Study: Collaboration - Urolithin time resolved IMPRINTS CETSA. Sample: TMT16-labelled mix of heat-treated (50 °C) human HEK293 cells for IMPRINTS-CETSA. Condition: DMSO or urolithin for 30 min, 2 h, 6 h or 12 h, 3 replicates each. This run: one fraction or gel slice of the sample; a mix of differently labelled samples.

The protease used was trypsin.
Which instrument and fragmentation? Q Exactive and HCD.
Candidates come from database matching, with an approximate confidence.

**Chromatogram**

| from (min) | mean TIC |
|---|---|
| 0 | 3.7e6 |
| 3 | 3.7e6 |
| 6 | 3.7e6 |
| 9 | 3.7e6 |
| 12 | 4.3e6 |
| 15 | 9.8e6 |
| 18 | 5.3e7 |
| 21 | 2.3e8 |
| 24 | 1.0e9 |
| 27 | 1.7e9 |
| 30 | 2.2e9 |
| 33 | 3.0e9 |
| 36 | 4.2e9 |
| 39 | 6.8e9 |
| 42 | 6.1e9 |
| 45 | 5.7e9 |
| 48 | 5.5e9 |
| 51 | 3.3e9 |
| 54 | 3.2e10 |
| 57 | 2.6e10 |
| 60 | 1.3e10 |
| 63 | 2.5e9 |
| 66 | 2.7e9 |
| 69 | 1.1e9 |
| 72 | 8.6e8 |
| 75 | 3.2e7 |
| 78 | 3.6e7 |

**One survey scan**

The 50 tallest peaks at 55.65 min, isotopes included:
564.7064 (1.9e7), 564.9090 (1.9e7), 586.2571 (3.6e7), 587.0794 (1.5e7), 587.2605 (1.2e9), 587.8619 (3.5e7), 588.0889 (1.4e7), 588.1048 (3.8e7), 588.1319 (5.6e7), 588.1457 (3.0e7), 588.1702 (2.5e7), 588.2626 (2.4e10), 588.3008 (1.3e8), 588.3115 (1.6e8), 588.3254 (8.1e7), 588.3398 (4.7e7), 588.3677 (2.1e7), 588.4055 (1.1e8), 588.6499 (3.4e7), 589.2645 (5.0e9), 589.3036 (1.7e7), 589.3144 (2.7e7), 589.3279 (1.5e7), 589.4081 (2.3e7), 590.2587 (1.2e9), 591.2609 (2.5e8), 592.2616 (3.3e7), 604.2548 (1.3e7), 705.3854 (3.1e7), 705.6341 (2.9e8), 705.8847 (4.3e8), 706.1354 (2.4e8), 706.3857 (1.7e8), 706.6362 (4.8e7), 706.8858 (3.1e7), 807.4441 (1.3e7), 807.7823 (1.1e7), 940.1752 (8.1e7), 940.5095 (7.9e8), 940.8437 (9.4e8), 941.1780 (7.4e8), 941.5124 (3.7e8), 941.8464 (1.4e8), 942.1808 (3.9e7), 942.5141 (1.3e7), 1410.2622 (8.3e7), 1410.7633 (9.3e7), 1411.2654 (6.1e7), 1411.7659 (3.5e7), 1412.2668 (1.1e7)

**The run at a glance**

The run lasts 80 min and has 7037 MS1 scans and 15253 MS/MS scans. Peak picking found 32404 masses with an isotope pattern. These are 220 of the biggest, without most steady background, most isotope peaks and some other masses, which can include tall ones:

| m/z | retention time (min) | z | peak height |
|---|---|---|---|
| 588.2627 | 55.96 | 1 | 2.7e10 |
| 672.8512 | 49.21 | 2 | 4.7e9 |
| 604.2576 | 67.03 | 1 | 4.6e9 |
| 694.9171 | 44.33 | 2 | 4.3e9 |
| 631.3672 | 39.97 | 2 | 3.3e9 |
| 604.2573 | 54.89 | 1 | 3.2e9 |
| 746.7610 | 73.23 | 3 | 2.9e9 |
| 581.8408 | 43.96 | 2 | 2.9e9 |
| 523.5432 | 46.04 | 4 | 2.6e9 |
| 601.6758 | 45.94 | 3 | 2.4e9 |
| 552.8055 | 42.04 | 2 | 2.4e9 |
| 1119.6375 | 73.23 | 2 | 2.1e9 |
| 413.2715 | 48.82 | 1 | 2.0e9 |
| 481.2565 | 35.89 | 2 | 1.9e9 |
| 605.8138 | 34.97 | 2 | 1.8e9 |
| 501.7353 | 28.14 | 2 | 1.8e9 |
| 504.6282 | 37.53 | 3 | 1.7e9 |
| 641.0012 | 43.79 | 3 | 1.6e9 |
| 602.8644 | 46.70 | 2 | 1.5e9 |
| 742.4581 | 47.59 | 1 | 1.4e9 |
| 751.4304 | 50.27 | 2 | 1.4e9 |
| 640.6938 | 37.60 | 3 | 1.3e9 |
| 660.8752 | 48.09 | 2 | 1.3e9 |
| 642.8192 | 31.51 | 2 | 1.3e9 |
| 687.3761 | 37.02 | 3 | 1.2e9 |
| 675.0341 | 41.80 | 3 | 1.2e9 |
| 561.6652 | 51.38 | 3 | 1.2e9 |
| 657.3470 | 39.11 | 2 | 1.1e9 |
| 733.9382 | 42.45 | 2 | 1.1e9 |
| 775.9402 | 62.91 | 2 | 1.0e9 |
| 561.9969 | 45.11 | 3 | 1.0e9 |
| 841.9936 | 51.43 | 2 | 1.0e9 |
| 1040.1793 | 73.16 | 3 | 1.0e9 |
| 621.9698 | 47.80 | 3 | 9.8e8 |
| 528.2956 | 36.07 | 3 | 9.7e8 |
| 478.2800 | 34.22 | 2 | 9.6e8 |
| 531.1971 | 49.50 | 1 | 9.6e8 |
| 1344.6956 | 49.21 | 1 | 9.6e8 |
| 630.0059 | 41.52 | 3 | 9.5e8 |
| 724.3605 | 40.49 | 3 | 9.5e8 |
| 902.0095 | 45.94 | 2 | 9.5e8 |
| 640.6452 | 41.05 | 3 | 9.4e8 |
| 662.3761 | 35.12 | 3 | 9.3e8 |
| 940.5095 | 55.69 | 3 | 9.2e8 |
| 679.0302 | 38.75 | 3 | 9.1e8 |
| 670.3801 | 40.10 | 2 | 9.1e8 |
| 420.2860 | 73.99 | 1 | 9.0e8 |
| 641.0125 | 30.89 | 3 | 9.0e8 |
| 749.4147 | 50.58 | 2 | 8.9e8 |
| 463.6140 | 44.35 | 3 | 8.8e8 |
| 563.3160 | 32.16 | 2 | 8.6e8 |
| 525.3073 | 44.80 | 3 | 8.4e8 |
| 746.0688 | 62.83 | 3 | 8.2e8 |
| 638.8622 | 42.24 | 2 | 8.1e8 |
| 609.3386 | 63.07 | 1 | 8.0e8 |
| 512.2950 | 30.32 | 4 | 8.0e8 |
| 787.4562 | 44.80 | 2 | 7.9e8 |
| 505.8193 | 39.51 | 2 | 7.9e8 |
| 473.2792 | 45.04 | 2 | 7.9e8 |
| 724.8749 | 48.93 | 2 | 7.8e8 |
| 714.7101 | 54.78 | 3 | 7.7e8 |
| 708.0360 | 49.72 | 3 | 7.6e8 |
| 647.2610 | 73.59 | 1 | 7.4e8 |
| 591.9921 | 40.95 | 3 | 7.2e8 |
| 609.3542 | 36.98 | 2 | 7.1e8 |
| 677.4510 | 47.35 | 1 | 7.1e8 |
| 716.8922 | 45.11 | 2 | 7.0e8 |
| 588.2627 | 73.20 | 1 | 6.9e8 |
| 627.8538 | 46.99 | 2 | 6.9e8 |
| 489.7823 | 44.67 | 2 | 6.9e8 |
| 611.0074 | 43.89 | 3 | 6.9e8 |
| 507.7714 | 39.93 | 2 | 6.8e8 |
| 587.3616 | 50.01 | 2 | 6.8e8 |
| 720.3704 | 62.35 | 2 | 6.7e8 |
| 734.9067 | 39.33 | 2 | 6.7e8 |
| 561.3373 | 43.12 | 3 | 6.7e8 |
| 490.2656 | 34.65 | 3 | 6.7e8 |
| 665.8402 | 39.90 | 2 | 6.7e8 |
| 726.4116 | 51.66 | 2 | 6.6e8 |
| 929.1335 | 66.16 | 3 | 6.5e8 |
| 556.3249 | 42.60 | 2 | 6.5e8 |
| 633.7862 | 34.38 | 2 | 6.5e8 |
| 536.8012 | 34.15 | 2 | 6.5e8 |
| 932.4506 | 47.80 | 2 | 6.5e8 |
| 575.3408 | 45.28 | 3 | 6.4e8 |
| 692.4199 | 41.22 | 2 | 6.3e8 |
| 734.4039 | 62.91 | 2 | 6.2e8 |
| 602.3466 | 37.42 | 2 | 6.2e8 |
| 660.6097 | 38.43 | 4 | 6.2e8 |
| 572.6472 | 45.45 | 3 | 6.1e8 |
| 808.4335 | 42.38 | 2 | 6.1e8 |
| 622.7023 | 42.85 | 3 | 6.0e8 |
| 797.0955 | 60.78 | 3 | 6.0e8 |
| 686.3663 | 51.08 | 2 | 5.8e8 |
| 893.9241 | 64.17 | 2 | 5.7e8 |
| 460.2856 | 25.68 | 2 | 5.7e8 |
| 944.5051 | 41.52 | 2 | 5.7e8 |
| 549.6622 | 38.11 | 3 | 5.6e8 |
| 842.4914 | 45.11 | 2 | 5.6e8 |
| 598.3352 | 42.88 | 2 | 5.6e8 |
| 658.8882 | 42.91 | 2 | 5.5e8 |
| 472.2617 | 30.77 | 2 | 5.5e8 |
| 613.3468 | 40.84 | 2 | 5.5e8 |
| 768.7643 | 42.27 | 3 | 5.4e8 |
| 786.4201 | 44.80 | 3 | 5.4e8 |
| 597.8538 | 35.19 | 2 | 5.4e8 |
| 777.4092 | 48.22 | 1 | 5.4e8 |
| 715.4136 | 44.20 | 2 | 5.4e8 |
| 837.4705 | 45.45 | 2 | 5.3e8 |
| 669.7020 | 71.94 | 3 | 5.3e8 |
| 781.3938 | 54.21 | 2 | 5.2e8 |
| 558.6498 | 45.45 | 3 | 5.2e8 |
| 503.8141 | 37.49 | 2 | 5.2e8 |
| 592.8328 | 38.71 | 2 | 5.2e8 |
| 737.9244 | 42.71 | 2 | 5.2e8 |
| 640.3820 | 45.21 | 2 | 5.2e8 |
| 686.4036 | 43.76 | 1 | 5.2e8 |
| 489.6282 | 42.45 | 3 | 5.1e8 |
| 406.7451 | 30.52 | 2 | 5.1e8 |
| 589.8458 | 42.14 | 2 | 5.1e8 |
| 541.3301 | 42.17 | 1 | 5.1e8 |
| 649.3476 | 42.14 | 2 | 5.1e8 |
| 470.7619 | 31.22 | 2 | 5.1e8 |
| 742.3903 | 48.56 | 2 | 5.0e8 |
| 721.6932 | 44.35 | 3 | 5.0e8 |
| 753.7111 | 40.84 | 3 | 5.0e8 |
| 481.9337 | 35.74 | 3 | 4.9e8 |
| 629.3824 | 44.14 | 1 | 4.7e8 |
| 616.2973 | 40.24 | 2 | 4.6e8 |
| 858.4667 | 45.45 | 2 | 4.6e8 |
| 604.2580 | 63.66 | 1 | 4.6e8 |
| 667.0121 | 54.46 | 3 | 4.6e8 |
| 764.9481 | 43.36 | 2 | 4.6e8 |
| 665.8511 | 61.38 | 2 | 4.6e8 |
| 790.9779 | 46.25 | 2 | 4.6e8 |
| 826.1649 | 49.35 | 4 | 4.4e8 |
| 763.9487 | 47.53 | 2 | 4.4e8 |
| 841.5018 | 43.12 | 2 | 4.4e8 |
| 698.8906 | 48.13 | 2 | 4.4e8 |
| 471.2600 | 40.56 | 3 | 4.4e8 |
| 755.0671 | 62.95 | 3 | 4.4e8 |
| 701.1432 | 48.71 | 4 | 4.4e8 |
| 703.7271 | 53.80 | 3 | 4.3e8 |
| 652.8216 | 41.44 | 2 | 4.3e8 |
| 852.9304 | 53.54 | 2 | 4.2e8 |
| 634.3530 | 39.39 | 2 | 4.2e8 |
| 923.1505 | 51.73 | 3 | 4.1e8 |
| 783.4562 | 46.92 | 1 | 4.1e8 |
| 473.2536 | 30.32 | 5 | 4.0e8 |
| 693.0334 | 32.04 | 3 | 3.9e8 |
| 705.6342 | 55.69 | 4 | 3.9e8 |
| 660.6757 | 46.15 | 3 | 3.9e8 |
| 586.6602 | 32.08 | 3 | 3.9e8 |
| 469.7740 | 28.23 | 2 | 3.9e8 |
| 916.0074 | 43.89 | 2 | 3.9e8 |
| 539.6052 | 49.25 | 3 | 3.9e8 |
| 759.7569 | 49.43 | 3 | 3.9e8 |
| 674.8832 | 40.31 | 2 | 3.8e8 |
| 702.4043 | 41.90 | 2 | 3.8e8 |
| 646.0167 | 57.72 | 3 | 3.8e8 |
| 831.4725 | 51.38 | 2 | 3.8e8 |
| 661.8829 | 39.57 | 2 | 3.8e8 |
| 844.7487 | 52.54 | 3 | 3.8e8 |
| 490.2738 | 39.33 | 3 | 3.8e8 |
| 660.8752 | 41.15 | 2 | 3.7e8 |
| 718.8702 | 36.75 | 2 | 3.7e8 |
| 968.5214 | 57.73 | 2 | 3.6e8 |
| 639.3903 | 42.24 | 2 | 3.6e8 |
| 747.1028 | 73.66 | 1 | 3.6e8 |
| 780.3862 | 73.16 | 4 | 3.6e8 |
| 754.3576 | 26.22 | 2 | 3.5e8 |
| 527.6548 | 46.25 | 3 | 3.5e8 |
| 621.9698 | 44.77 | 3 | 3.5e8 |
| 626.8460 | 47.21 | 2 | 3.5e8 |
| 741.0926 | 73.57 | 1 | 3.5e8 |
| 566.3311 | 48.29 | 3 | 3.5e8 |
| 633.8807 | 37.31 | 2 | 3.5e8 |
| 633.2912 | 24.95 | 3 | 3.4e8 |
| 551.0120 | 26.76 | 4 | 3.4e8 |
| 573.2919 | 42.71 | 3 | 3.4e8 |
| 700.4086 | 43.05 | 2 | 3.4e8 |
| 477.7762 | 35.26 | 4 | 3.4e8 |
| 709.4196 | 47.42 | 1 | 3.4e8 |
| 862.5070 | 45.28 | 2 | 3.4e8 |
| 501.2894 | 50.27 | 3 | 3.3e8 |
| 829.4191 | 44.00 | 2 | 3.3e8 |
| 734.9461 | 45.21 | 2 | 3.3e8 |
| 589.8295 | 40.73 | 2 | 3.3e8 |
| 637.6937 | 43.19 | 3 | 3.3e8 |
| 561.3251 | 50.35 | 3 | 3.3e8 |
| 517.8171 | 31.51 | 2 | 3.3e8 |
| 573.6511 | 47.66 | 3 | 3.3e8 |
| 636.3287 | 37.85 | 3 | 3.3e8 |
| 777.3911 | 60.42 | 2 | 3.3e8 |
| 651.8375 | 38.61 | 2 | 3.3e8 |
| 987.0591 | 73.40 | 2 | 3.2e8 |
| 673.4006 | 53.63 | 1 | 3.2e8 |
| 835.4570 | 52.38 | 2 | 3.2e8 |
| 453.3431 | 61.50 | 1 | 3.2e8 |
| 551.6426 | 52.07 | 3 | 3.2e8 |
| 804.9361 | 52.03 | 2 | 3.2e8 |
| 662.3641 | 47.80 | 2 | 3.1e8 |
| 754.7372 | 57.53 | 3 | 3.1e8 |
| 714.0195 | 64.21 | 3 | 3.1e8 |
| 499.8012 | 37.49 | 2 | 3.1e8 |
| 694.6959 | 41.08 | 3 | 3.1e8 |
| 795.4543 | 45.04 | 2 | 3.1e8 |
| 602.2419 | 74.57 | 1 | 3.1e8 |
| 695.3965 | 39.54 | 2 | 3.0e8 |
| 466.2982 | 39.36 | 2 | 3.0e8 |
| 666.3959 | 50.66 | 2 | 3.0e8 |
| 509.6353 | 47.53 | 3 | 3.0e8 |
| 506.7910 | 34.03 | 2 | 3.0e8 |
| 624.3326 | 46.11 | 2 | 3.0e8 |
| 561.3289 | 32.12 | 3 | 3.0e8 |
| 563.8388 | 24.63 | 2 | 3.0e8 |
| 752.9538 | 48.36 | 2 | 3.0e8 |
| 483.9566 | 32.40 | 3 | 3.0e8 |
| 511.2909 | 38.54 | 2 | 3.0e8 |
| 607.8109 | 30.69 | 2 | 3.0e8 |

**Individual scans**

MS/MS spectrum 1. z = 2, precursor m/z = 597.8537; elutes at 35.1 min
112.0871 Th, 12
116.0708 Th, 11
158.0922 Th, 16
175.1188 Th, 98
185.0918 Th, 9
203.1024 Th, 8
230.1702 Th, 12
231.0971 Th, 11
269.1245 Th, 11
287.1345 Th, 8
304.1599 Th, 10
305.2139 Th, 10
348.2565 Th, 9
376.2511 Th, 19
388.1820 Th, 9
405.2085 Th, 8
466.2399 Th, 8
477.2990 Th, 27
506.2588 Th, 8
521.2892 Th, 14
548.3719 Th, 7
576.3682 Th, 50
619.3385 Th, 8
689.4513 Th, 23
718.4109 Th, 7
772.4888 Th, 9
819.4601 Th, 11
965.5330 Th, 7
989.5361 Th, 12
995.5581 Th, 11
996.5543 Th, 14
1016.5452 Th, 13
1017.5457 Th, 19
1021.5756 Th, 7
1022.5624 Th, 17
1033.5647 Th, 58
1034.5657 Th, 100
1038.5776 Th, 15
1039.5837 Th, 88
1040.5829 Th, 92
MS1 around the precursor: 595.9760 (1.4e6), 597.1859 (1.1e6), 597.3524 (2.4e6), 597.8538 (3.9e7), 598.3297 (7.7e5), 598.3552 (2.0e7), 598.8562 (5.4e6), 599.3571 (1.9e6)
Rank 1: [TMTpro]-ATVLTTER, 99%
Peak assignments: 112.0871: imm. R-NH3; 158.0922: y1-NH3; 175.1188: y1; 287.1345: y2-NH3; 304.1599: y2; 305.2139: whole tag; 348.2565: a1; 376.2511: b1; 388.1820: y3-NH3; 405.2085: y3; 477.2990: b2; 506.2588: y4; 548.3719: a3; 576.3682: b3; 619.3385: y5; 689.4513: b4; 718.4109: y6; 772.4888: b5-H2O; 819.4601: y7

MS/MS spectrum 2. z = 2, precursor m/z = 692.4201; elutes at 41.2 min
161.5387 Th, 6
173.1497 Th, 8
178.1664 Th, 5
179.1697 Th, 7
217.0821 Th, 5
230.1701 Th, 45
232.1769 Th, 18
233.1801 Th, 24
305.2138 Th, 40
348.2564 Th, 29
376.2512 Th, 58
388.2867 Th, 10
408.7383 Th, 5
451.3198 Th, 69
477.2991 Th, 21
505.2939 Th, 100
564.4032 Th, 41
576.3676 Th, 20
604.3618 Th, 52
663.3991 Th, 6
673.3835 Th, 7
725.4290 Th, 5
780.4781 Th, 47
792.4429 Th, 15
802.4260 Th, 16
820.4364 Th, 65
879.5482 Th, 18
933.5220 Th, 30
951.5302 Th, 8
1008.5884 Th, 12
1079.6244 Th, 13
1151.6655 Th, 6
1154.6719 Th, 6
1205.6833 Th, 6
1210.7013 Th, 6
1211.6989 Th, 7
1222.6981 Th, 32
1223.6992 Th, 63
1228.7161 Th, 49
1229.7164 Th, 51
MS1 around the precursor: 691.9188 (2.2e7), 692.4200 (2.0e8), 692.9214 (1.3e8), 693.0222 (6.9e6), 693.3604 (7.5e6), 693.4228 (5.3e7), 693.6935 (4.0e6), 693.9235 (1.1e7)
Rank 1: [TMTpro]-AEVSELK[TMTpro], 95%
Peak assignments: 217.0821: int. SE; 305.2138: whole tag; 348.2564: a1; 376.2512: b1; 451.3198: y1; 477.2991: a2; 505.2939: b2; 564.4032: y2; 576.3676: a3; 604.3618: b3; 673.3835: b4-H2O; 780.4781: y4; 792.4429: a5; 802.4260: b5-H2O; 820.4364: b5; 879.5482: y5; 933.5220: b6; 1008.5884: y6

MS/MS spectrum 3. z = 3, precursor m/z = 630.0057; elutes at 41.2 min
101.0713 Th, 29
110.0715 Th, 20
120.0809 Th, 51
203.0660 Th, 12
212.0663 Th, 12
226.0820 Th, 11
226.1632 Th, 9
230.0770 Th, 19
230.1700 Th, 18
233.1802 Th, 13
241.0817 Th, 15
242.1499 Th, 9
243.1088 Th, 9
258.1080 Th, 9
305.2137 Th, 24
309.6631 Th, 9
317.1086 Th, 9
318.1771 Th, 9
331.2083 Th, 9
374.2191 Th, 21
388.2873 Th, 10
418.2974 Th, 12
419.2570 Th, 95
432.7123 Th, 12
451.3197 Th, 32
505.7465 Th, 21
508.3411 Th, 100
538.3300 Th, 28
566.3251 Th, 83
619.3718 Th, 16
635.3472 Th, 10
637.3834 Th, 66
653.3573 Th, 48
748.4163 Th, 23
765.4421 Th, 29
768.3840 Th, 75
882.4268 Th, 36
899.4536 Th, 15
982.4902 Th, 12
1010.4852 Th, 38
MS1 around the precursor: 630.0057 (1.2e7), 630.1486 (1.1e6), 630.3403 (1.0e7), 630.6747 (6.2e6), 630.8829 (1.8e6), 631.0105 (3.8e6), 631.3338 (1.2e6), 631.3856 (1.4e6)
Rank 1: [TMTpro]-NFSDNQLQEGK[TMTpro], 99%
Peak assignments: 101.0713: imm. Q; 120.0809: imm. F; 203.0660: int. SD; 226.1632: y1^2; 230.0770: int. DN; 242.1499: int. QL; 243.1088: int. NQ; 258.1080: int. QE; 305.2137: whole tag; 317.1086: int. SDN; 374.2191: y4-H2O^2; 419.2570: b1; 451.3197: y1; 508.3411: y2; 538.3300: a2; 566.3251: b2; 619.3718: y3-H2O; 635.3472: b3-H2O; 637.3834: y3; 653.3573: b3; 748.4163: y4-NH3; 765.4421: y4; 768.3840: b4; 882.4268: b5; 982.4902: a6; 1010.4852: b6

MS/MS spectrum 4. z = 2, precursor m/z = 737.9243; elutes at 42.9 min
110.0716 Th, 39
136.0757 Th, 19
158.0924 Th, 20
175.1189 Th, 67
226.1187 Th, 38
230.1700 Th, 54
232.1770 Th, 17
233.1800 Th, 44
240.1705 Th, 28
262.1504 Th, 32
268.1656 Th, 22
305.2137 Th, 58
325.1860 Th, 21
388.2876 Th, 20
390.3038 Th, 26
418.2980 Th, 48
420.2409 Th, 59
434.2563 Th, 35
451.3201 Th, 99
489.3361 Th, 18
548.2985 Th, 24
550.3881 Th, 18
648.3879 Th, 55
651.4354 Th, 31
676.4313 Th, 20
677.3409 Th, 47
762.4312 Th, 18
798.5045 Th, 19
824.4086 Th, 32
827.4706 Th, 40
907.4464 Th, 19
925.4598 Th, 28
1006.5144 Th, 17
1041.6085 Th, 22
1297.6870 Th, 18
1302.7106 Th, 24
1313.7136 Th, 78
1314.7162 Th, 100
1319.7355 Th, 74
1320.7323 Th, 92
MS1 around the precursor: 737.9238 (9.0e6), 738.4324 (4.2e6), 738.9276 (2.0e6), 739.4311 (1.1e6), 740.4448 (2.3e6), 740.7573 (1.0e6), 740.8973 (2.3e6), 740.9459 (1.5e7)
Rank 1: [TMTpro]-DQEFTVK[TMTpro], 99%
Peak assignments: 305.2137: whole tag; 420.2409: b1; 451.3201: y1; 548.2985: b2; 550.3881: y2; 651.4354: y3; 677.3409: b3; 798.5045: y4; 824.4086: b4; 907.4464: b5-H2O; 925.4598: b5; 1006.5144: b6-H2O

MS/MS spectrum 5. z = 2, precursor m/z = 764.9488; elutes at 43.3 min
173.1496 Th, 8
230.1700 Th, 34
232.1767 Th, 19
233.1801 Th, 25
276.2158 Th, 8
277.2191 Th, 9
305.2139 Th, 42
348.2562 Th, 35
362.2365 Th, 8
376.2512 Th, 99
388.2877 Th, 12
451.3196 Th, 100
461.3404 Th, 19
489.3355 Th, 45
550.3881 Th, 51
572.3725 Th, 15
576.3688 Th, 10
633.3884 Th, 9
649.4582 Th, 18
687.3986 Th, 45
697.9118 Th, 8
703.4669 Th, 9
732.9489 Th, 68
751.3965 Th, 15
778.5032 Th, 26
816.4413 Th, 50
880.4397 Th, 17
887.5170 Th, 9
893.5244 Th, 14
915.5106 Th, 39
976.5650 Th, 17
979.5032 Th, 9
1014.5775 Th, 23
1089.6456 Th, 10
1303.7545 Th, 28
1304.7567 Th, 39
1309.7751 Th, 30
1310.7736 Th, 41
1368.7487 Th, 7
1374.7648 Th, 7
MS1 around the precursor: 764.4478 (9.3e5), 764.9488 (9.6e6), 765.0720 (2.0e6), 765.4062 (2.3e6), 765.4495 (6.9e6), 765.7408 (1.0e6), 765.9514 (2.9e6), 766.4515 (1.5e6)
Rank 1: [TMTpro]-ALM[Oxidation]DEVVK[TMTpro], 99%
Peak assignments: 305.2139: whole tag; 348.2562: a1; 376.2512: b1; 451.3196: y1; 461.3404: a2; 489.3355: b2; 550.3881: y2; 572.3725: b3-CH4SO; 649.4582: y3; 687.3986: b4-CH4SO; 732.9489: prec-CH4SO^2; 751.3965: b4; 778.5032: y4; 816.4413: b5-CH4SO; 880.4397: b5; 893.5244: y5; 915.5106: b6-CH4SO; 976.5650: y6-CH4SO; 979.5032: b6; 1014.5775: b7-CH4SO; 1089.6456: y7-CH4SO

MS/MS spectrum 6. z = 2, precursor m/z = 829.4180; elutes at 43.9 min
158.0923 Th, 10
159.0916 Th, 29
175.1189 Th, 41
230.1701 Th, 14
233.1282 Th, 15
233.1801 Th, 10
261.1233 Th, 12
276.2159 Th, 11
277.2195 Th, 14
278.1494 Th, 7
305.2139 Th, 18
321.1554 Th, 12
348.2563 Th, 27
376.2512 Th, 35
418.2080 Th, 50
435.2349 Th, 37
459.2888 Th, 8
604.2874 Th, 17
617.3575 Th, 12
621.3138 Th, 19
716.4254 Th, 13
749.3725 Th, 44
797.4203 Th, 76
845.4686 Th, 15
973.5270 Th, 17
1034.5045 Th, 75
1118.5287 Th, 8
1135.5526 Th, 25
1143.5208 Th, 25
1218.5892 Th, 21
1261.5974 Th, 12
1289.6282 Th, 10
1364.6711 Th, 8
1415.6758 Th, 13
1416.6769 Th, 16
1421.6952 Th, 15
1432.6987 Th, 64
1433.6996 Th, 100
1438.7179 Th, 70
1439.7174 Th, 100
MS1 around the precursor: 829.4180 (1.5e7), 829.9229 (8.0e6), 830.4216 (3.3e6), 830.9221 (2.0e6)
Rank 1: [TMTpro]-AM[Oxidation]TGVEQWPYR, 99%
Peak assignments: 158.0923: y1-NH3; 159.0916: imm. W; 175.1189: y1; 305.2139: whole tag; 321.1554: y2-NH3; 348.2563: a1; 376.2512: b1; 418.2080: y3-NH3; 435.2349: y3; 459.2888: b2-CH4SO; 604.2874: y4-NH3; 617.3575: b4-CH4SO; 621.3138: y4; 716.4254: b5-CH4SO; 749.3725: y5; 797.4203: prec-CH4SO^2; 845.4686: b6-CH4SO; 973.5270: b7-CH4SO; 1034.5045: y8; 1118.5287: y9-NH3; 1135.5526: y9; 1218.5892: y10-CH4SO

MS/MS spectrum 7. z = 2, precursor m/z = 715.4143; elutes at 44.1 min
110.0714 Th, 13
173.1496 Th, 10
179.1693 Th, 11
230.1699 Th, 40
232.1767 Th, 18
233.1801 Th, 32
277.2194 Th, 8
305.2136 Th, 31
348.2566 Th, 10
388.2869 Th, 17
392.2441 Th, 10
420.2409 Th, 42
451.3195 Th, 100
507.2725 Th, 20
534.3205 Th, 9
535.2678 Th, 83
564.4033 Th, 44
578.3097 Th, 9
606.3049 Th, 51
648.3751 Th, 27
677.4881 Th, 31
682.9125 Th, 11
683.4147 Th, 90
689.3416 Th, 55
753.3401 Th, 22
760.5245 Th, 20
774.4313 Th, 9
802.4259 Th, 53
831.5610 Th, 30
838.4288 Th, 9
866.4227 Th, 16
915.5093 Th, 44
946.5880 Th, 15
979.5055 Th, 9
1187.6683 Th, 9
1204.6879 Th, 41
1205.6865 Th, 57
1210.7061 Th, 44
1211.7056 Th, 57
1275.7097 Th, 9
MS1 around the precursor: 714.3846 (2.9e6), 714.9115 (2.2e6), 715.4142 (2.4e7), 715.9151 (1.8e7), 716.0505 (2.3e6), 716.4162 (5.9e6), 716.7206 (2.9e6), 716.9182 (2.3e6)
Rank 1: [TMTpro]-DDAM[Oxidation]LLK[TMTpro], 99%
Peak assignments: 305.2136: whole tag; 392.2441: a1; 420.2409: b1; 451.3195: y1; 507.2725: a2; 535.2678: b2; 564.4033: y2; 578.3097: a3; 606.3049: b3; 677.4881: y3; 683.4147: prec-CH4SO^2; 689.3416: b4-CH4SO; 753.3401: b4; 760.5245: y4-CH4SO; 802.4259: b5-CH4SO; 831.5610: y5-CH4SO; 838.4288: a5; 866.4227: b5; 915.5093: b6-CH4SO; 946.5880: y6-CH4SO; 979.5055: b6

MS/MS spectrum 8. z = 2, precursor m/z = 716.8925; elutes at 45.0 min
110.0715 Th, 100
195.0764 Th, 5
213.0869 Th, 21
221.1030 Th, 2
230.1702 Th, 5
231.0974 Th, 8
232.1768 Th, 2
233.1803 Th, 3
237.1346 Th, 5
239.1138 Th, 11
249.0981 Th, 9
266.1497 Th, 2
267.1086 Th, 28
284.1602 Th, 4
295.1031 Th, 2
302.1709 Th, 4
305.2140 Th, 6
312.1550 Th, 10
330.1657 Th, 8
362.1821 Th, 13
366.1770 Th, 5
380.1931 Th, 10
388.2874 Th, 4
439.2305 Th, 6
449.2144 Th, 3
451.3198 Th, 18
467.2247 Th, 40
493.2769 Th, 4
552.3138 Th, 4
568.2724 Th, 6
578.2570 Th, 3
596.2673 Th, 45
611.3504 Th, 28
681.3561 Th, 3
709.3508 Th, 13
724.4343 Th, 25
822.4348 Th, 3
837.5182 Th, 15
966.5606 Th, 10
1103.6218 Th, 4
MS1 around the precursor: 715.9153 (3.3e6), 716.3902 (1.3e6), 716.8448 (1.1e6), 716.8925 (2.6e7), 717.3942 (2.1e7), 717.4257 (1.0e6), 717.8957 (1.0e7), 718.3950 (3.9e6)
Rank 1: [Acetyl]-STVHEILC[Carbamidomethyl]K[TMTpro], 99%
Peak assignments: 110.0715: imm. H; 213.0869: b2-H2O; 231.0974: b2; 237.1346: int. VH; 239.1138: int. HE-CO; 249.0981: int. HE-H2O; 267.1086: int. HE; 302.1709: a3; 305.2140: whole tag; 312.1550: b3-H2O; 330.1657: b3; 362.1821: int. HEI-H2O; 366.1770: int. VHE; 380.1931: int. HEI; 439.2305: a4; 449.2144: b4-H2O; 451.3198: y1; 467.2247: b4; 493.2769: int. HEIL; 552.3138: y6^2; 568.2724: a5; 578.2570: b5-H2O; 596.2673: b5; 611.3504: y2; 681.3561: a6; 709.3508: b6; 724.4343: y3; 822.4348: b7; 837.5182: y4; 966.5606: y5; 1103.6218: y6

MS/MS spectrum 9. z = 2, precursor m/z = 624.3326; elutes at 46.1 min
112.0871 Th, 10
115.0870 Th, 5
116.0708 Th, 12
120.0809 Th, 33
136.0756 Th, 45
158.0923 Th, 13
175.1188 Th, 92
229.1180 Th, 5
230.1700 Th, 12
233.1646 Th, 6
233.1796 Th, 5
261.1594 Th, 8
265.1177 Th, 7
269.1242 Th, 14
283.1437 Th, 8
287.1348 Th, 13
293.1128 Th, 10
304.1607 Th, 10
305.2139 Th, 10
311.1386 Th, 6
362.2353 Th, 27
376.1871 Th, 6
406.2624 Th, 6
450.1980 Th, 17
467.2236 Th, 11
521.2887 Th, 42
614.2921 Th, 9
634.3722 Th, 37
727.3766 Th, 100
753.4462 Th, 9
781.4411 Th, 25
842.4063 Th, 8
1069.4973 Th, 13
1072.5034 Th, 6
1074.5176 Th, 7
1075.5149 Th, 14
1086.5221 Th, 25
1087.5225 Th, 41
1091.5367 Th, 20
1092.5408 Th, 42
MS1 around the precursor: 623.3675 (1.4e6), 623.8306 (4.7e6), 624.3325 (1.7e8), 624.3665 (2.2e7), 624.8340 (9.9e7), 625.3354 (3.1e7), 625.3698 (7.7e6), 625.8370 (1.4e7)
Rank 1: [TMTpro]-TDLFYER, 99%
Peak assignments: 112.0871: imm. R-NH3; 120.0809: imm. F; 136.0756: imm. Y; 158.0923: y1-NH3; 175.1188: y1; 229.1180: int. DL; 233.1646: int. LF-CO; 261.1594: int. LF; 265.1177: int. YE-CO; 283.1437: int. FY-CO; 287.1348: y2-NH3; 293.1128: int. YE; 304.1607: y2; 305.2139: whole tag; 311.1386: int. FY; 376.1871: int. DLF; 406.2624: b1; 450.1980: y3-NH3; 467.2236: y3; 521.2887: b2; 614.2921: y4; 634.3722: b3; 727.3766: y5; 753.4462: a4; 781.4411: b4; 842.4063: y6

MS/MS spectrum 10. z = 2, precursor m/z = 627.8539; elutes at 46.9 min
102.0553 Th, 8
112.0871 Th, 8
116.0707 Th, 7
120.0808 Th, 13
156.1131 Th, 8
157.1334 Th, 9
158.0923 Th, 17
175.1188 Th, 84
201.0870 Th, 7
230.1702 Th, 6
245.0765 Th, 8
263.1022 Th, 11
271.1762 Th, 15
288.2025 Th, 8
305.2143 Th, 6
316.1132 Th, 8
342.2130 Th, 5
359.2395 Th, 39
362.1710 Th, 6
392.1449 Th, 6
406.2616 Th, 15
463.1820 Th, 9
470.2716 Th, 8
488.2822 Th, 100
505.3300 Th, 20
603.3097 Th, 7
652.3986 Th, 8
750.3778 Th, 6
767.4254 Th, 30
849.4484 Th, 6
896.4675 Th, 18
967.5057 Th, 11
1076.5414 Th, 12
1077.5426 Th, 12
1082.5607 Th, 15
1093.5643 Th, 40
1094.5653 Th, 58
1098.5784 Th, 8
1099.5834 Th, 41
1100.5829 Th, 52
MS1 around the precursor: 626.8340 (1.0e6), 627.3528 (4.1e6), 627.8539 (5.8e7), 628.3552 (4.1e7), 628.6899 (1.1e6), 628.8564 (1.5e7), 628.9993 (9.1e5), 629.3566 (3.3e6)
Rank 1: [TMTpro]-TVFDEAIR, 99%
Peak assignments: 102.0553: imm. E; 112.0871: imm. R-NH3; 120.0808: imm. F; 158.0923: y1-NH3; 175.1188: y1; 201.0870: int. EA; 245.0765: int. DE; 263.1022: int. FD; 271.1762: y2-NH3; 288.2025: y2; 305.2143: whole tag; 316.1132: int. DEA; 342.2130: y3-NH3; 359.2395: y3; 362.1710: int. VFD; 392.1449: int. FDE; 406.2616: b1; 463.1820: int. FDEA; 470.2716: y4-H2O; 488.2822: y4; 505.3300: b2; 603.3097: y5; 652.3986: b3; 750.3778: y6; 767.4254: b4; 849.4484: y7; 896.4675: b5; 967.5057: b6

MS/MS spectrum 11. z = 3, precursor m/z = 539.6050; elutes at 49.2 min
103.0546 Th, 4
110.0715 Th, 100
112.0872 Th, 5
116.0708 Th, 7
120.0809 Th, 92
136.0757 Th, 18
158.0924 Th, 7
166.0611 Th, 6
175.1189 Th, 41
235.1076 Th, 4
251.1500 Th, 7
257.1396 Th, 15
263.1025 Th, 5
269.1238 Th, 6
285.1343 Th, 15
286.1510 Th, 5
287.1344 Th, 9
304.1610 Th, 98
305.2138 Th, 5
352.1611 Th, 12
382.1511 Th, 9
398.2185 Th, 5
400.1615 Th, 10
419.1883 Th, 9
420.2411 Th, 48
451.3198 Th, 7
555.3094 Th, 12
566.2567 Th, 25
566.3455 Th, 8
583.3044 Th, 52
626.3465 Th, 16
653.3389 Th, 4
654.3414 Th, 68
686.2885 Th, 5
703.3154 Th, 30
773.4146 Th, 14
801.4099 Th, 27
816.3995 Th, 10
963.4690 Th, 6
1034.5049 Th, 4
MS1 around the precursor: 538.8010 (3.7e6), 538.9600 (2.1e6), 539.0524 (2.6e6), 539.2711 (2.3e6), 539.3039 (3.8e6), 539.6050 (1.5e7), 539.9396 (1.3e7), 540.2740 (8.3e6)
Rank 1: [TMTpro]-DYAFIHFDER, 99%
Peak assignments: 110.0715: imm. H; 112.0872: imm. R-NH3; 120.0809: imm. F; 136.0757: imm. Y; 158.0924: y1-NH3; 175.1189: y1; 235.1076: int. YA; 251.1500: int. IH; 257.1396: int. HF-CO; 263.1025: int. FD; 285.1343: int. HF; 286.1510: y2-H2O; 287.1344: y2-NH3; 304.1610: y2; 305.2138: whole tag; 352.1611: y5^2; 398.2185: int. FIH; 400.1615: int. HFD; 419.1883: y3; 420.2411: b1; 555.3094: a2; 566.2567: y4; 583.3044: b2; 626.3465: a3; 654.3414: b3; 686.2885: y5-NH3; 703.3154: y5; 773.4146: a4; 801.4099: b4; 816.3995: y6; 963.4690: y7; 1034.5049: y8

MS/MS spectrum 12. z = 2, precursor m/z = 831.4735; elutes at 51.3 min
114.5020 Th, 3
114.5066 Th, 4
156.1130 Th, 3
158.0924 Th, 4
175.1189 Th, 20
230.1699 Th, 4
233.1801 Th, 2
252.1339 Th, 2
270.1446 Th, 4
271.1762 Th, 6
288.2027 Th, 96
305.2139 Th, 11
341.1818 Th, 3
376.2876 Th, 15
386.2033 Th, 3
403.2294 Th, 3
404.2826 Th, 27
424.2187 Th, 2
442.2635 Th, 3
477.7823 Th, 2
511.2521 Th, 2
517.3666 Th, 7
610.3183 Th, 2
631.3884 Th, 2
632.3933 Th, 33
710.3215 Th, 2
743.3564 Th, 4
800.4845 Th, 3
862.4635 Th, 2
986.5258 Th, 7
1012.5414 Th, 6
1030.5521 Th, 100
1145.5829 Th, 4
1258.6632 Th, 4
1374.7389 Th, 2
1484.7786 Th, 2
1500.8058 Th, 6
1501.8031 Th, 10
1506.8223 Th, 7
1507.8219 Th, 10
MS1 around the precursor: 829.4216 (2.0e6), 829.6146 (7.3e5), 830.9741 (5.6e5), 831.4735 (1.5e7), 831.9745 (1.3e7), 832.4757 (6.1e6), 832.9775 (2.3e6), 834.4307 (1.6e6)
Rank 1: [TMTpro]-VIDPATATSVDLR, 99%
Peak assignments: 158.0924: y1-NH3; 175.1189: y1; 252.1339: int. PAT-H2O; 270.1446: int. PAT; 271.1762: y2-NH3; 288.2027: y2; 305.2139: whole tag; 341.1818: int. PATA; 376.2876: a1; 386.2033: y3-NH3; 403.2294: y3; 404.2826: b1; 517.3666: b2; 632.3933: b3; 800.4845: b5; 862.4635: y8; 1012.5414: y10-H2O; 1030.5521: y10; 1145.5829: y11; 1258.6632: y12; 1374.7389: b11

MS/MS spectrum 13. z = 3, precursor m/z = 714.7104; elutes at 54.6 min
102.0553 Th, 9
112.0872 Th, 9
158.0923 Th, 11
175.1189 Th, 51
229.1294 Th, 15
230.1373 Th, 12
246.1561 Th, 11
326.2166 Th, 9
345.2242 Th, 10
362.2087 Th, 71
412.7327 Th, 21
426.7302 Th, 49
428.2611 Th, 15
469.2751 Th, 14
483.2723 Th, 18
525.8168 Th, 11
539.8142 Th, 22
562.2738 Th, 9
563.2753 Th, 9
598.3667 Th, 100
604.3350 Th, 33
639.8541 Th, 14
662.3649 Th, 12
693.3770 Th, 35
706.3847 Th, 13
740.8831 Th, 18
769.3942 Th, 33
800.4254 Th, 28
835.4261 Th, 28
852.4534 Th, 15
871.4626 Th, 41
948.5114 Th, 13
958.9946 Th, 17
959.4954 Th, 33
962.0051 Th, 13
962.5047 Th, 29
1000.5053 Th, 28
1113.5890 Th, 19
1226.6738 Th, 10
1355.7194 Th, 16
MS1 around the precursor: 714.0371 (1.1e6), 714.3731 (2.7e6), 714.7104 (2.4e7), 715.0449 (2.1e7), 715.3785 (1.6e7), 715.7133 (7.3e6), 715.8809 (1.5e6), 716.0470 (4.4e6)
Rank 1: [TMTpro]-RFDEILEASDGIM[Oxidation]VAR, 99%
Peak assignments: 102.0553: imm. E; 112.0872: imm. R-NH3; 158.0923: y1-NH3; 175.1189: y1; 229.1294: y2-NH3; 246.1561: y2; 345.2242: y3; 362.2087: b3^2; 426.7302: b4^2; 428.2611: y4-CH4SO; 483.2723: b5^2; 539.8142: b6^2; 598.3667: y6-CH4SO; 604.3350: b7^2; 639.8541: b8^2; 662.3649: y6; 693.3770: prec-CH4SO^3; 706.3847: b3-NH3; 740.8831: b10^2; 769.3942: b11^2; 800.4254: y8-CH4SO; 835.4261: b4-NH3; 852.4534: b4; 871.4626: y9-CH4SO; 948.5114: b5-NH3; 1000.5053: y10-CH4SO; 1113.5890: y11-CH4SO; 1226.6738: y12-CH4SO; 1355.7194: y13-CH4SO

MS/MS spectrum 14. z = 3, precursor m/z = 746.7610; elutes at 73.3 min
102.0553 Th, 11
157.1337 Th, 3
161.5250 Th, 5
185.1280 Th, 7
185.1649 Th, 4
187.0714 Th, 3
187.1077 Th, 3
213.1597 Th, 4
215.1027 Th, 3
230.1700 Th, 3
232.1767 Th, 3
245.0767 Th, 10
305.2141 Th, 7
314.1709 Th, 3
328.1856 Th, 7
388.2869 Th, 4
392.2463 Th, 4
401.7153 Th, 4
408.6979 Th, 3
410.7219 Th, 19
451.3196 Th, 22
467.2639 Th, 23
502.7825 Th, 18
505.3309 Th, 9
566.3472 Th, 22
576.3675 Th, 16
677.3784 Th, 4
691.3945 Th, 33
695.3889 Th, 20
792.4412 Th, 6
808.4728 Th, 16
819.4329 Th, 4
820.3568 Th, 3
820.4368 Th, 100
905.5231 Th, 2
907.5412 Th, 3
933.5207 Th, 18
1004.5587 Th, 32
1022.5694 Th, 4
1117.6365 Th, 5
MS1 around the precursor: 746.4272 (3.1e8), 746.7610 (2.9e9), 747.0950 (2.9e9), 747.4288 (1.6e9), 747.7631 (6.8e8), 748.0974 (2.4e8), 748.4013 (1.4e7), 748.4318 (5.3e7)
Rank 1: [TMTpro]-SLADELALVDVLEDK[TMTpro], 99%
Peak assignments: 102.0553: imm. E; 157.1337: int. LA-CO; 185.1280: int. LA; 185.1649: int. LV-CO; 187.0714: int. AD; 187.1077: int. VD-CO; 213.1597: int. LV; 215.1027: int. VD; 245.0767: int. DE; 305.2141: whole tag; 314.1709: int. ELA; 328.1856: int. LVD; 392.2463: b1; 451.3196: y1; 502.7825: y6-H2O^2; 505.3309: b2; 566.3472: y2; 576.3675: b3; 677.3784: y3-H2O; 691.3945: b4; 695.3889: y3; 792.4412: a5; 808.4728: y4; 820.4368: b5; 905.5231: a6; 907.5412: y5; 933.5207: b6; 1004.5587: b7; 1022.5694: y6; 1117.6365: b8

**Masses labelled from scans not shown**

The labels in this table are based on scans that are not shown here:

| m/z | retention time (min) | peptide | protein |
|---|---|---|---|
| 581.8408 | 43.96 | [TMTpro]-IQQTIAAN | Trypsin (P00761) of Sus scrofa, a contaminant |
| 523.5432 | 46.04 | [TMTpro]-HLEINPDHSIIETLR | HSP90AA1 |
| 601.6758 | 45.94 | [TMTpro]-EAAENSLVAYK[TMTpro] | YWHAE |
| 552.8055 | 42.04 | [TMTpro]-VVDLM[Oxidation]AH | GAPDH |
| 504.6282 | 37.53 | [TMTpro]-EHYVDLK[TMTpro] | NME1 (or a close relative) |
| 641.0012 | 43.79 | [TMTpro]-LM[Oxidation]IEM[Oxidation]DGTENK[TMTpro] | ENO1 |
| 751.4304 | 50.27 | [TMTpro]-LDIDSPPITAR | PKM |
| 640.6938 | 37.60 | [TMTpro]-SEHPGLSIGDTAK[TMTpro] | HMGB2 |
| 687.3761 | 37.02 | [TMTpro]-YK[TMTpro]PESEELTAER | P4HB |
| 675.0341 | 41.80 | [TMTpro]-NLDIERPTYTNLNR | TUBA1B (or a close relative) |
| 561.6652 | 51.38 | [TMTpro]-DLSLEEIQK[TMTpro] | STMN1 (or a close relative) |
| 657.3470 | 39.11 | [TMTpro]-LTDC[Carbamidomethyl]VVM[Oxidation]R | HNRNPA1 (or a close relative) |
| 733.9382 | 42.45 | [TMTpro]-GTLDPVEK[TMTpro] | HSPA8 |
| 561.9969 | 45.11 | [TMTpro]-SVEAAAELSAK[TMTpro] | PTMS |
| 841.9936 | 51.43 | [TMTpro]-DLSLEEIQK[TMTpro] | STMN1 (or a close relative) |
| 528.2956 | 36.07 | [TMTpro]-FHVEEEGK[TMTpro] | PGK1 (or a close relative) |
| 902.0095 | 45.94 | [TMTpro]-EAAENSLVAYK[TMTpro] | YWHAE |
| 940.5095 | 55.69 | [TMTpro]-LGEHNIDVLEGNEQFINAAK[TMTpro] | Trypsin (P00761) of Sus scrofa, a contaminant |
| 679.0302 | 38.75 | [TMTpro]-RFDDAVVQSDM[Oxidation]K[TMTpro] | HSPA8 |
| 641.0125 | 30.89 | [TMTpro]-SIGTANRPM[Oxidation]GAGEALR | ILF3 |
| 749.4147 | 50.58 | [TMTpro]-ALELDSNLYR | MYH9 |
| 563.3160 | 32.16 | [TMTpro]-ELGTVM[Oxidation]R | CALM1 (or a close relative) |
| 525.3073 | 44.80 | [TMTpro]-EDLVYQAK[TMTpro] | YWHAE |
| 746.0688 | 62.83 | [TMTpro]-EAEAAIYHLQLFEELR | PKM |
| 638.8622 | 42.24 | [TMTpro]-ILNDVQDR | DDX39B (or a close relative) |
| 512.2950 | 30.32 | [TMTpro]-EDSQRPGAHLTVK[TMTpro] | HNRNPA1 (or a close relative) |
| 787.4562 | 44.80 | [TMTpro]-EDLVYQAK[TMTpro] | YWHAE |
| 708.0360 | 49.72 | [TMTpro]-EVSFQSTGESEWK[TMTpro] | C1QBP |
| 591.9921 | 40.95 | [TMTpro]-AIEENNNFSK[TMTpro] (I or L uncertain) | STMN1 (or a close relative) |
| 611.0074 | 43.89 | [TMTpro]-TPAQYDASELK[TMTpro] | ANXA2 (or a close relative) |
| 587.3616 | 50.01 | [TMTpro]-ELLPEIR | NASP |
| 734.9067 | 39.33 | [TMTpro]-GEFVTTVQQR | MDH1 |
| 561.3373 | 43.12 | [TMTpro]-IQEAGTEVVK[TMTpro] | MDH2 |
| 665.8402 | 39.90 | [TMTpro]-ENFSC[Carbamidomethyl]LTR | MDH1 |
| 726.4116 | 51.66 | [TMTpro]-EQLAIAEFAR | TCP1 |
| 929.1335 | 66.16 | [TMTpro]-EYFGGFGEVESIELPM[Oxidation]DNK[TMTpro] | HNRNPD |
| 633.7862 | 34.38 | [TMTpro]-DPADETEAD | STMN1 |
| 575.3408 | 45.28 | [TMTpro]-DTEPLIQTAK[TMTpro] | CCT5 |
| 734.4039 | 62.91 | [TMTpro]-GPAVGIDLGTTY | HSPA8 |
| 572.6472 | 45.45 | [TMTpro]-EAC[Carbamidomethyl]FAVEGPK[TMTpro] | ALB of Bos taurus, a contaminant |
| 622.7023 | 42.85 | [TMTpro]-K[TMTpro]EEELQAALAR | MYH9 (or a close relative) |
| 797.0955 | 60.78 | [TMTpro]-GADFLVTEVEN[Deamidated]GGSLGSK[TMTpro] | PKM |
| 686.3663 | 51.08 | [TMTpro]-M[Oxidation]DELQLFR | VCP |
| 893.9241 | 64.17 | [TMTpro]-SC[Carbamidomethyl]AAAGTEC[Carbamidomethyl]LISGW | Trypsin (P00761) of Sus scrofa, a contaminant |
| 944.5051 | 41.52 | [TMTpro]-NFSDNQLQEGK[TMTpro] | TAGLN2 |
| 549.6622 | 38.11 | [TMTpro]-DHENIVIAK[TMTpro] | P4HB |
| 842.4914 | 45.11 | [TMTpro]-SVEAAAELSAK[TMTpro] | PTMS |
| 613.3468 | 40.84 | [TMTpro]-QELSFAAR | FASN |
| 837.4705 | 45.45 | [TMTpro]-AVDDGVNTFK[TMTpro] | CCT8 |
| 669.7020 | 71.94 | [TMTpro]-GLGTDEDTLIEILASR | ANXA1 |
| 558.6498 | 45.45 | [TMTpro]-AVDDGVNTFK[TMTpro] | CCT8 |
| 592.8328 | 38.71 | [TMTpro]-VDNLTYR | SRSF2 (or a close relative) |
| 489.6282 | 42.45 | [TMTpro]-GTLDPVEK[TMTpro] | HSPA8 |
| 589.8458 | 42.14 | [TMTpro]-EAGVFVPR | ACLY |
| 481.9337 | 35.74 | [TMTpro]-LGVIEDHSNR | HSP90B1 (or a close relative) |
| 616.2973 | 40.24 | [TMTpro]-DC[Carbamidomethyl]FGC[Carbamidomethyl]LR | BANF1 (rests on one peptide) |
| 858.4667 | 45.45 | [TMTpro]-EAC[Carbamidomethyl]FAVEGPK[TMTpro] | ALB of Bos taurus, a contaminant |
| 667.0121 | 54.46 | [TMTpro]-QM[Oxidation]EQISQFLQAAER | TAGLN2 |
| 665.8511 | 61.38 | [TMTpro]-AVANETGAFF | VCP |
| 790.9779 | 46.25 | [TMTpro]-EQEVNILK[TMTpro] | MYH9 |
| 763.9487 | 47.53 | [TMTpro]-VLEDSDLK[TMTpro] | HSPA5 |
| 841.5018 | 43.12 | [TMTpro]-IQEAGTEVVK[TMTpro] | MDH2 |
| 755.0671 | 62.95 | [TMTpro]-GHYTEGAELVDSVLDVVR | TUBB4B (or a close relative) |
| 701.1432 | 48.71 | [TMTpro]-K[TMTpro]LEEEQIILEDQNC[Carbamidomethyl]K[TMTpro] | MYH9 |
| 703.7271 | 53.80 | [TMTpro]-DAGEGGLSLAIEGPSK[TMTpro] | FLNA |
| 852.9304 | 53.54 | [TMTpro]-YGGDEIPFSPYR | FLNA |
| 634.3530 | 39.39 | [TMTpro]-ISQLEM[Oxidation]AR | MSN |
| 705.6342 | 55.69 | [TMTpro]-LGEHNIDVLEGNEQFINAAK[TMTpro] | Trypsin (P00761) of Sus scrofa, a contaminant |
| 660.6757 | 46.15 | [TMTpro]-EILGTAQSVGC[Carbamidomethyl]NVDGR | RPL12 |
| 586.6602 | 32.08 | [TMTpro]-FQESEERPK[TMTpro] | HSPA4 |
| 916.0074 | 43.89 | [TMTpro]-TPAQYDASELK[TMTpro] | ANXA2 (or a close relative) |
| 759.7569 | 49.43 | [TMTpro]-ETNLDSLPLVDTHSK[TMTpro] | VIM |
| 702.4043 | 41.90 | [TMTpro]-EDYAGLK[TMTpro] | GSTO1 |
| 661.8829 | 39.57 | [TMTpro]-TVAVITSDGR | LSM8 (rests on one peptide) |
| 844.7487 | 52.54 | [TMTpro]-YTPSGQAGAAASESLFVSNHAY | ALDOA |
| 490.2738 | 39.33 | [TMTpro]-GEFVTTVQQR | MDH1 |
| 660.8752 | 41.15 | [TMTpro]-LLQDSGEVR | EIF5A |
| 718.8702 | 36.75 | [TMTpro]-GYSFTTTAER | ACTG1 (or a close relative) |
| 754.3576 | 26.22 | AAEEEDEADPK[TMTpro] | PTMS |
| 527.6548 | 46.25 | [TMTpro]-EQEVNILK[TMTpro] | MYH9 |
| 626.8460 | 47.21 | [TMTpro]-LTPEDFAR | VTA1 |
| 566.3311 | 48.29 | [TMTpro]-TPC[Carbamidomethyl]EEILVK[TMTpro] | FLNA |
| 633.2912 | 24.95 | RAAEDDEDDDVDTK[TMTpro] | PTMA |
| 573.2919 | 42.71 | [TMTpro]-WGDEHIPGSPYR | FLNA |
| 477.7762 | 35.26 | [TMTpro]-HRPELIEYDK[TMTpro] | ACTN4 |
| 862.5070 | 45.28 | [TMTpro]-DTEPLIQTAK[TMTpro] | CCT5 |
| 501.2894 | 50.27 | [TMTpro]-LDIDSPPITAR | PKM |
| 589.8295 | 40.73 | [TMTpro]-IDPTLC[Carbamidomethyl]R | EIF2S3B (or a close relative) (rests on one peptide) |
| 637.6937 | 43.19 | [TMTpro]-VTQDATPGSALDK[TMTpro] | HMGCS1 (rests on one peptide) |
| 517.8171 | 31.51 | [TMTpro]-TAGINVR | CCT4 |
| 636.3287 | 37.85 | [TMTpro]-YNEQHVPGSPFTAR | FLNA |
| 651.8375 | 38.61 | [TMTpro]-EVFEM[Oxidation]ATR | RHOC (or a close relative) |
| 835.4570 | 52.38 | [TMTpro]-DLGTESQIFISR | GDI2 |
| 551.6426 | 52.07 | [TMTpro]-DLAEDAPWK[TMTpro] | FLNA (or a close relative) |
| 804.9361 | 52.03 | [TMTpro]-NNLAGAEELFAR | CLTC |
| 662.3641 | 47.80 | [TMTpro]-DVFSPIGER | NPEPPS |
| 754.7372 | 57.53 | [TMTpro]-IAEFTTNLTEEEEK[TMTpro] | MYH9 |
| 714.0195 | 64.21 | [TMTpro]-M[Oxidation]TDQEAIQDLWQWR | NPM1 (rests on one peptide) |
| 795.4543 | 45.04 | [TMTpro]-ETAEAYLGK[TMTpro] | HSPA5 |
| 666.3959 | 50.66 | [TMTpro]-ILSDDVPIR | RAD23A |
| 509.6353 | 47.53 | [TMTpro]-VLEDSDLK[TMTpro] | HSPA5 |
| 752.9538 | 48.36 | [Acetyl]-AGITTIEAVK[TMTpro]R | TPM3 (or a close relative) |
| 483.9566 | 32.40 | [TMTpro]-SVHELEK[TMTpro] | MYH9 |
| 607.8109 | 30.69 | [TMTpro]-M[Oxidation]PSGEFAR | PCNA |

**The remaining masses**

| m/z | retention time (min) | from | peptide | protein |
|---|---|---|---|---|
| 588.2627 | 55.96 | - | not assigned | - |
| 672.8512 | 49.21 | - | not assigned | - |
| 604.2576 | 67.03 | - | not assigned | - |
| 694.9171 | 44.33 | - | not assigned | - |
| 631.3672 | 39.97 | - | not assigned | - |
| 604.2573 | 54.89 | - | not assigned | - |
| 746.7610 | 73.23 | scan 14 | [TMTpro]-SLADELALVDVLEDK[TMTpro] | LDHB |
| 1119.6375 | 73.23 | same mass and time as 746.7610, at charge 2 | [TMTpro]-SLADELALVDVLEDK[TMTpro] | LDHB |
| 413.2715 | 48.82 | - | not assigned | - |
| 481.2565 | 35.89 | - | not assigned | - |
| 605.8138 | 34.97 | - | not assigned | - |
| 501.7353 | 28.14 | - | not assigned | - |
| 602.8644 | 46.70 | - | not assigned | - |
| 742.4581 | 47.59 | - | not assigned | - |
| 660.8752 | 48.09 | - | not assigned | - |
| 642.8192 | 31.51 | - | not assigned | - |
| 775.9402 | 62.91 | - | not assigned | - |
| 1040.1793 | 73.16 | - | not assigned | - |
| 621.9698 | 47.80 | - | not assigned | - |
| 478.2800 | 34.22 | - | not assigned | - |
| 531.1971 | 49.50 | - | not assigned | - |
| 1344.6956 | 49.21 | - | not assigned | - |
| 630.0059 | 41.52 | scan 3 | [TMTpro]-NFSDNQLQEGK[TMTpro] | TAGLN2 |
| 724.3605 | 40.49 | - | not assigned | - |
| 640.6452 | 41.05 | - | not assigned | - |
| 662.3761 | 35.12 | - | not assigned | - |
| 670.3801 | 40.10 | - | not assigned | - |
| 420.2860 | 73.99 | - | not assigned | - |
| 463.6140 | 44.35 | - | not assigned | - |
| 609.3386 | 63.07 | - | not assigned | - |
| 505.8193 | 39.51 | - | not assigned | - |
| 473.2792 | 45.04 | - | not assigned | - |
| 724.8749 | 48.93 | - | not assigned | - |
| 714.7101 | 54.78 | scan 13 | [TMTpro]-RFDEILEASDGIM[Oxidation]VAR | PKM |
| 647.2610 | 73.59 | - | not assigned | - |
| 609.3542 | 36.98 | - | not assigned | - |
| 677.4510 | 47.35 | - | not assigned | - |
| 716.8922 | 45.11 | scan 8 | [Acetyl]-STVHEILC[Carbamidomethyl]K[TMTpro] | ANXA2 (or a close relative) |
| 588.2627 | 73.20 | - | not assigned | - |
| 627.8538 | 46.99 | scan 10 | [TMTpro]-TVFDEAIR | RAC1 (or a close relative) |
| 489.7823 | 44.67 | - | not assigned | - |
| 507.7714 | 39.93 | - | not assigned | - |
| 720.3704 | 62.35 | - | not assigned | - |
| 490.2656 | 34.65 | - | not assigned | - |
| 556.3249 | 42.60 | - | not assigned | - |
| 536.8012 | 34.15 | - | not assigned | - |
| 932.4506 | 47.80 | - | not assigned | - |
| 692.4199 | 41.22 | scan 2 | [TMTpro]-AEVSELK[TMTpro] | TPM4 (or a close relative) |
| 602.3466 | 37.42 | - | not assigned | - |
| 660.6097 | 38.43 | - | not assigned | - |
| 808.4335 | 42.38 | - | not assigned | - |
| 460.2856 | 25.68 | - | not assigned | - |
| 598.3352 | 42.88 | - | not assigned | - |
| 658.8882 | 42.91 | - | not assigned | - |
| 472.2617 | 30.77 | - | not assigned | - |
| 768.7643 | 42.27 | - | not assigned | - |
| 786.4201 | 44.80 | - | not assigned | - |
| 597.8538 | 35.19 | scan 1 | [TMTpro]-ATVLTTER | PRPF19 |
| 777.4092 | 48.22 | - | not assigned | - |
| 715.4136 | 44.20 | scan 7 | [TMTpro]-DDAM[Oxidation]LLK[TMTpro] | HSPD1 |
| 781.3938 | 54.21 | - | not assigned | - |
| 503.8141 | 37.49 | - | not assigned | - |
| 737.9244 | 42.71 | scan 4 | [TMTpro]-DQEFTVK[TMTpro] | FLNA |
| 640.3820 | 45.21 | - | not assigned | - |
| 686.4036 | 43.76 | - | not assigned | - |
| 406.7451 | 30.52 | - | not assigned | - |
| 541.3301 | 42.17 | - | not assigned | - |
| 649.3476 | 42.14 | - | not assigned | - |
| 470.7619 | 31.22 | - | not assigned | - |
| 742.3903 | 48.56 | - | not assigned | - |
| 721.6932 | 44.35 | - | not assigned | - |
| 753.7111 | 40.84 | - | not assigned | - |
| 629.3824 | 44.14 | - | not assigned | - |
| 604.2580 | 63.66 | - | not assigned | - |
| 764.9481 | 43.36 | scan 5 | [TMTpro]-ALM[Oxidation]DEVVK[TMTpro] | PGK1 |
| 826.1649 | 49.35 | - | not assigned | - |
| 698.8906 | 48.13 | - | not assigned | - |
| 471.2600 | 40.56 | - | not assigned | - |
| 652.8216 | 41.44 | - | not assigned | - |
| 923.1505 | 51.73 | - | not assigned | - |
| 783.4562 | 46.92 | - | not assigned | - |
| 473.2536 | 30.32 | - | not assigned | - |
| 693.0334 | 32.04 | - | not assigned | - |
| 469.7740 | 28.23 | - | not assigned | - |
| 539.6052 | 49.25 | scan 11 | [TMTpro]-DYAFIHFDER | SYNCRIP |
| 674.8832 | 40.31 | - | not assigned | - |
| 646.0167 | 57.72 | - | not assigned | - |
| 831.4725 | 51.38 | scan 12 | [TMTpro]-VIDPATATSVDLR | CCT4 |
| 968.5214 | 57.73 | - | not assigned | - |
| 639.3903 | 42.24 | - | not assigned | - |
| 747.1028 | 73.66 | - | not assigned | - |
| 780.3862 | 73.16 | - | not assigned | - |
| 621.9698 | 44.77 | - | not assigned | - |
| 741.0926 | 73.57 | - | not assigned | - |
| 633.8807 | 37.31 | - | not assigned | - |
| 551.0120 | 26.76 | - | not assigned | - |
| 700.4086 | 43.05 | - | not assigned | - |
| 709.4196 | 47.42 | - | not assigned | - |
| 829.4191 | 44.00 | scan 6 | [TMTpro]-AM[Oxidation]TGVEQWPYR | CCT3 |
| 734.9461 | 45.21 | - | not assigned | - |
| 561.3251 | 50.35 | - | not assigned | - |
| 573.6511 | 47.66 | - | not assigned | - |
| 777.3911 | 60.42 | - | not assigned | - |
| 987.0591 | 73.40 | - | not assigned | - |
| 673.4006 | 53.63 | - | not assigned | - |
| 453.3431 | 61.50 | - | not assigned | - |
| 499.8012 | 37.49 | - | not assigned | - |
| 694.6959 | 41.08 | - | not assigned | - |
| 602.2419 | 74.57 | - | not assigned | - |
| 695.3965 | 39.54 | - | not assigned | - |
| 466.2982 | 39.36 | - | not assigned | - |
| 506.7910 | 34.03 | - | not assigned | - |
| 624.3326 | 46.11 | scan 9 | [TMTpro]-TDLFYER | PHF5A |
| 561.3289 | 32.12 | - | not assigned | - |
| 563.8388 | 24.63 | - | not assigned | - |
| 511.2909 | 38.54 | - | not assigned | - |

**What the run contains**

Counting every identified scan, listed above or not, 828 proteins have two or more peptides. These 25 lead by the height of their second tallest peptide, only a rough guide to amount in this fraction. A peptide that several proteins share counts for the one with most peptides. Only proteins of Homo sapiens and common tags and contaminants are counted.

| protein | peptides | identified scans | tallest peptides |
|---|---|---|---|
| Heat shock protein HSP 90-alpha (HSP90AA1, P07900) | 17 | 30 | 2.6e9 2.2e9 1.1e8 |
| Trypsin (P00761, Sus scrofa), a common contaminant | 7 | 15 | 2.9e9 9.2e8 5.7e8 |
| Heat shock cognate 71 kDa protein (HSPA8, P11142) | 11 | 21 | 1.1e9 9.1e8 6.2e8 |
| 14-3-3 protein epsilon (YWHAE, P62258) | 9 | 22 | 2.4e9 8.4e8 2.8e8 |
| Pyruvate kinase PKM (PKM, P14618) | 11 | 24 | 1.4e9 8.2e8 7.7e8 |
| Heterogeneous nuclear ribonucleoprotein A1 (HNRNPA1, P09651) (or a close relative) | 5 | 9 | 1.1e9 8.0e8 9.2e7 |
| Stathmin (STMN1, P16949) | 7 | 15 | 1.2e9 7.2e8 6.5e8 |
| Annexin A2 (ANXA2, P07355) | 8 | 15 | 7.0e8 6.9e8 1.2e8 |
| Malate dehydrogenase, cytoplasmic (MDH1, P40925) | 5 | 9 | 6.7e8 6.7e8 2.3e8 |
| Myosin-9 (MYH9, P35579) | 41 | 61 | 8.9e8 6.3e8 6.0e8 |
| Protein disulfide-isomerase (P4HB, P07237) | 3 | 6 | 1.2e9 5.6e8 1.7e7 |
| Transgelin-2 (TAGLN2, P37802) | 10 | 25 | 9.5e8 4.6e8 4.7e7 |
| Transitional endoplasmic reticulum ATPase (VCP, P55072) | 11 | 19 | 5.8e8 4.6e8 2.5e8 |
| Phosphoglycerate kinase 1 (PGK1, P00558) | 6 | 10 | 9.7e8 4.6e8 5.6e7 |
| Filamin-A (FLNA, P21333) | 38 | 57 | 5.2e8 4.3e8 4.2e8 |
| Endoplasmic reticulum chaperone BiP (HSPA5, P11021) | 4 | 7 | 4.4e8 4.1e8 3.1e8 |
| Heterogeneous nuclear ribonucleoprotein Q (SYNCRIP, O60506) | 5 | 6 | 4.8e8 3.9e8 1.2e7 |
| Parathymosin (PTMS, P20962) | 3 | 8 | 1.0e9 3.5e8 1.7e6 |
| Alpha-actinin-4 (ACTN4, O43707) | 13 | 19 | 4.6e8 3.4e8 2.9e8 |
| T-complex protein 1 subunit delta (CCT4, P50991) | 9 | 11 | 3.8e8 3.3e8 2.2e8 |
| Ezrin (EZR, P15311) | 9 | 13 | 8.4e8 3.0e8 1.7e8 |
| T-complex protein 1 subunit theta (CCT8, P50990) | 7 | 13 | 5.3e8 3.0e8 1.5e8 |
| Tropomyosin alpha-4 chain (TPM4, P67936) | 8 | 10 | 6.3e8 2.8e8 2.4e8 |
| Glyceraldehyde-3-phosphate dehydrogenase (GAPDH, P04406) | 5 | 7 | 2.4e9 2.8e8 4.9e7 |
| Clathrin heavy chain 1 (CLTC, Q00610) | 13 | 18 | 3.2e8 2.7e8 2.4e8 |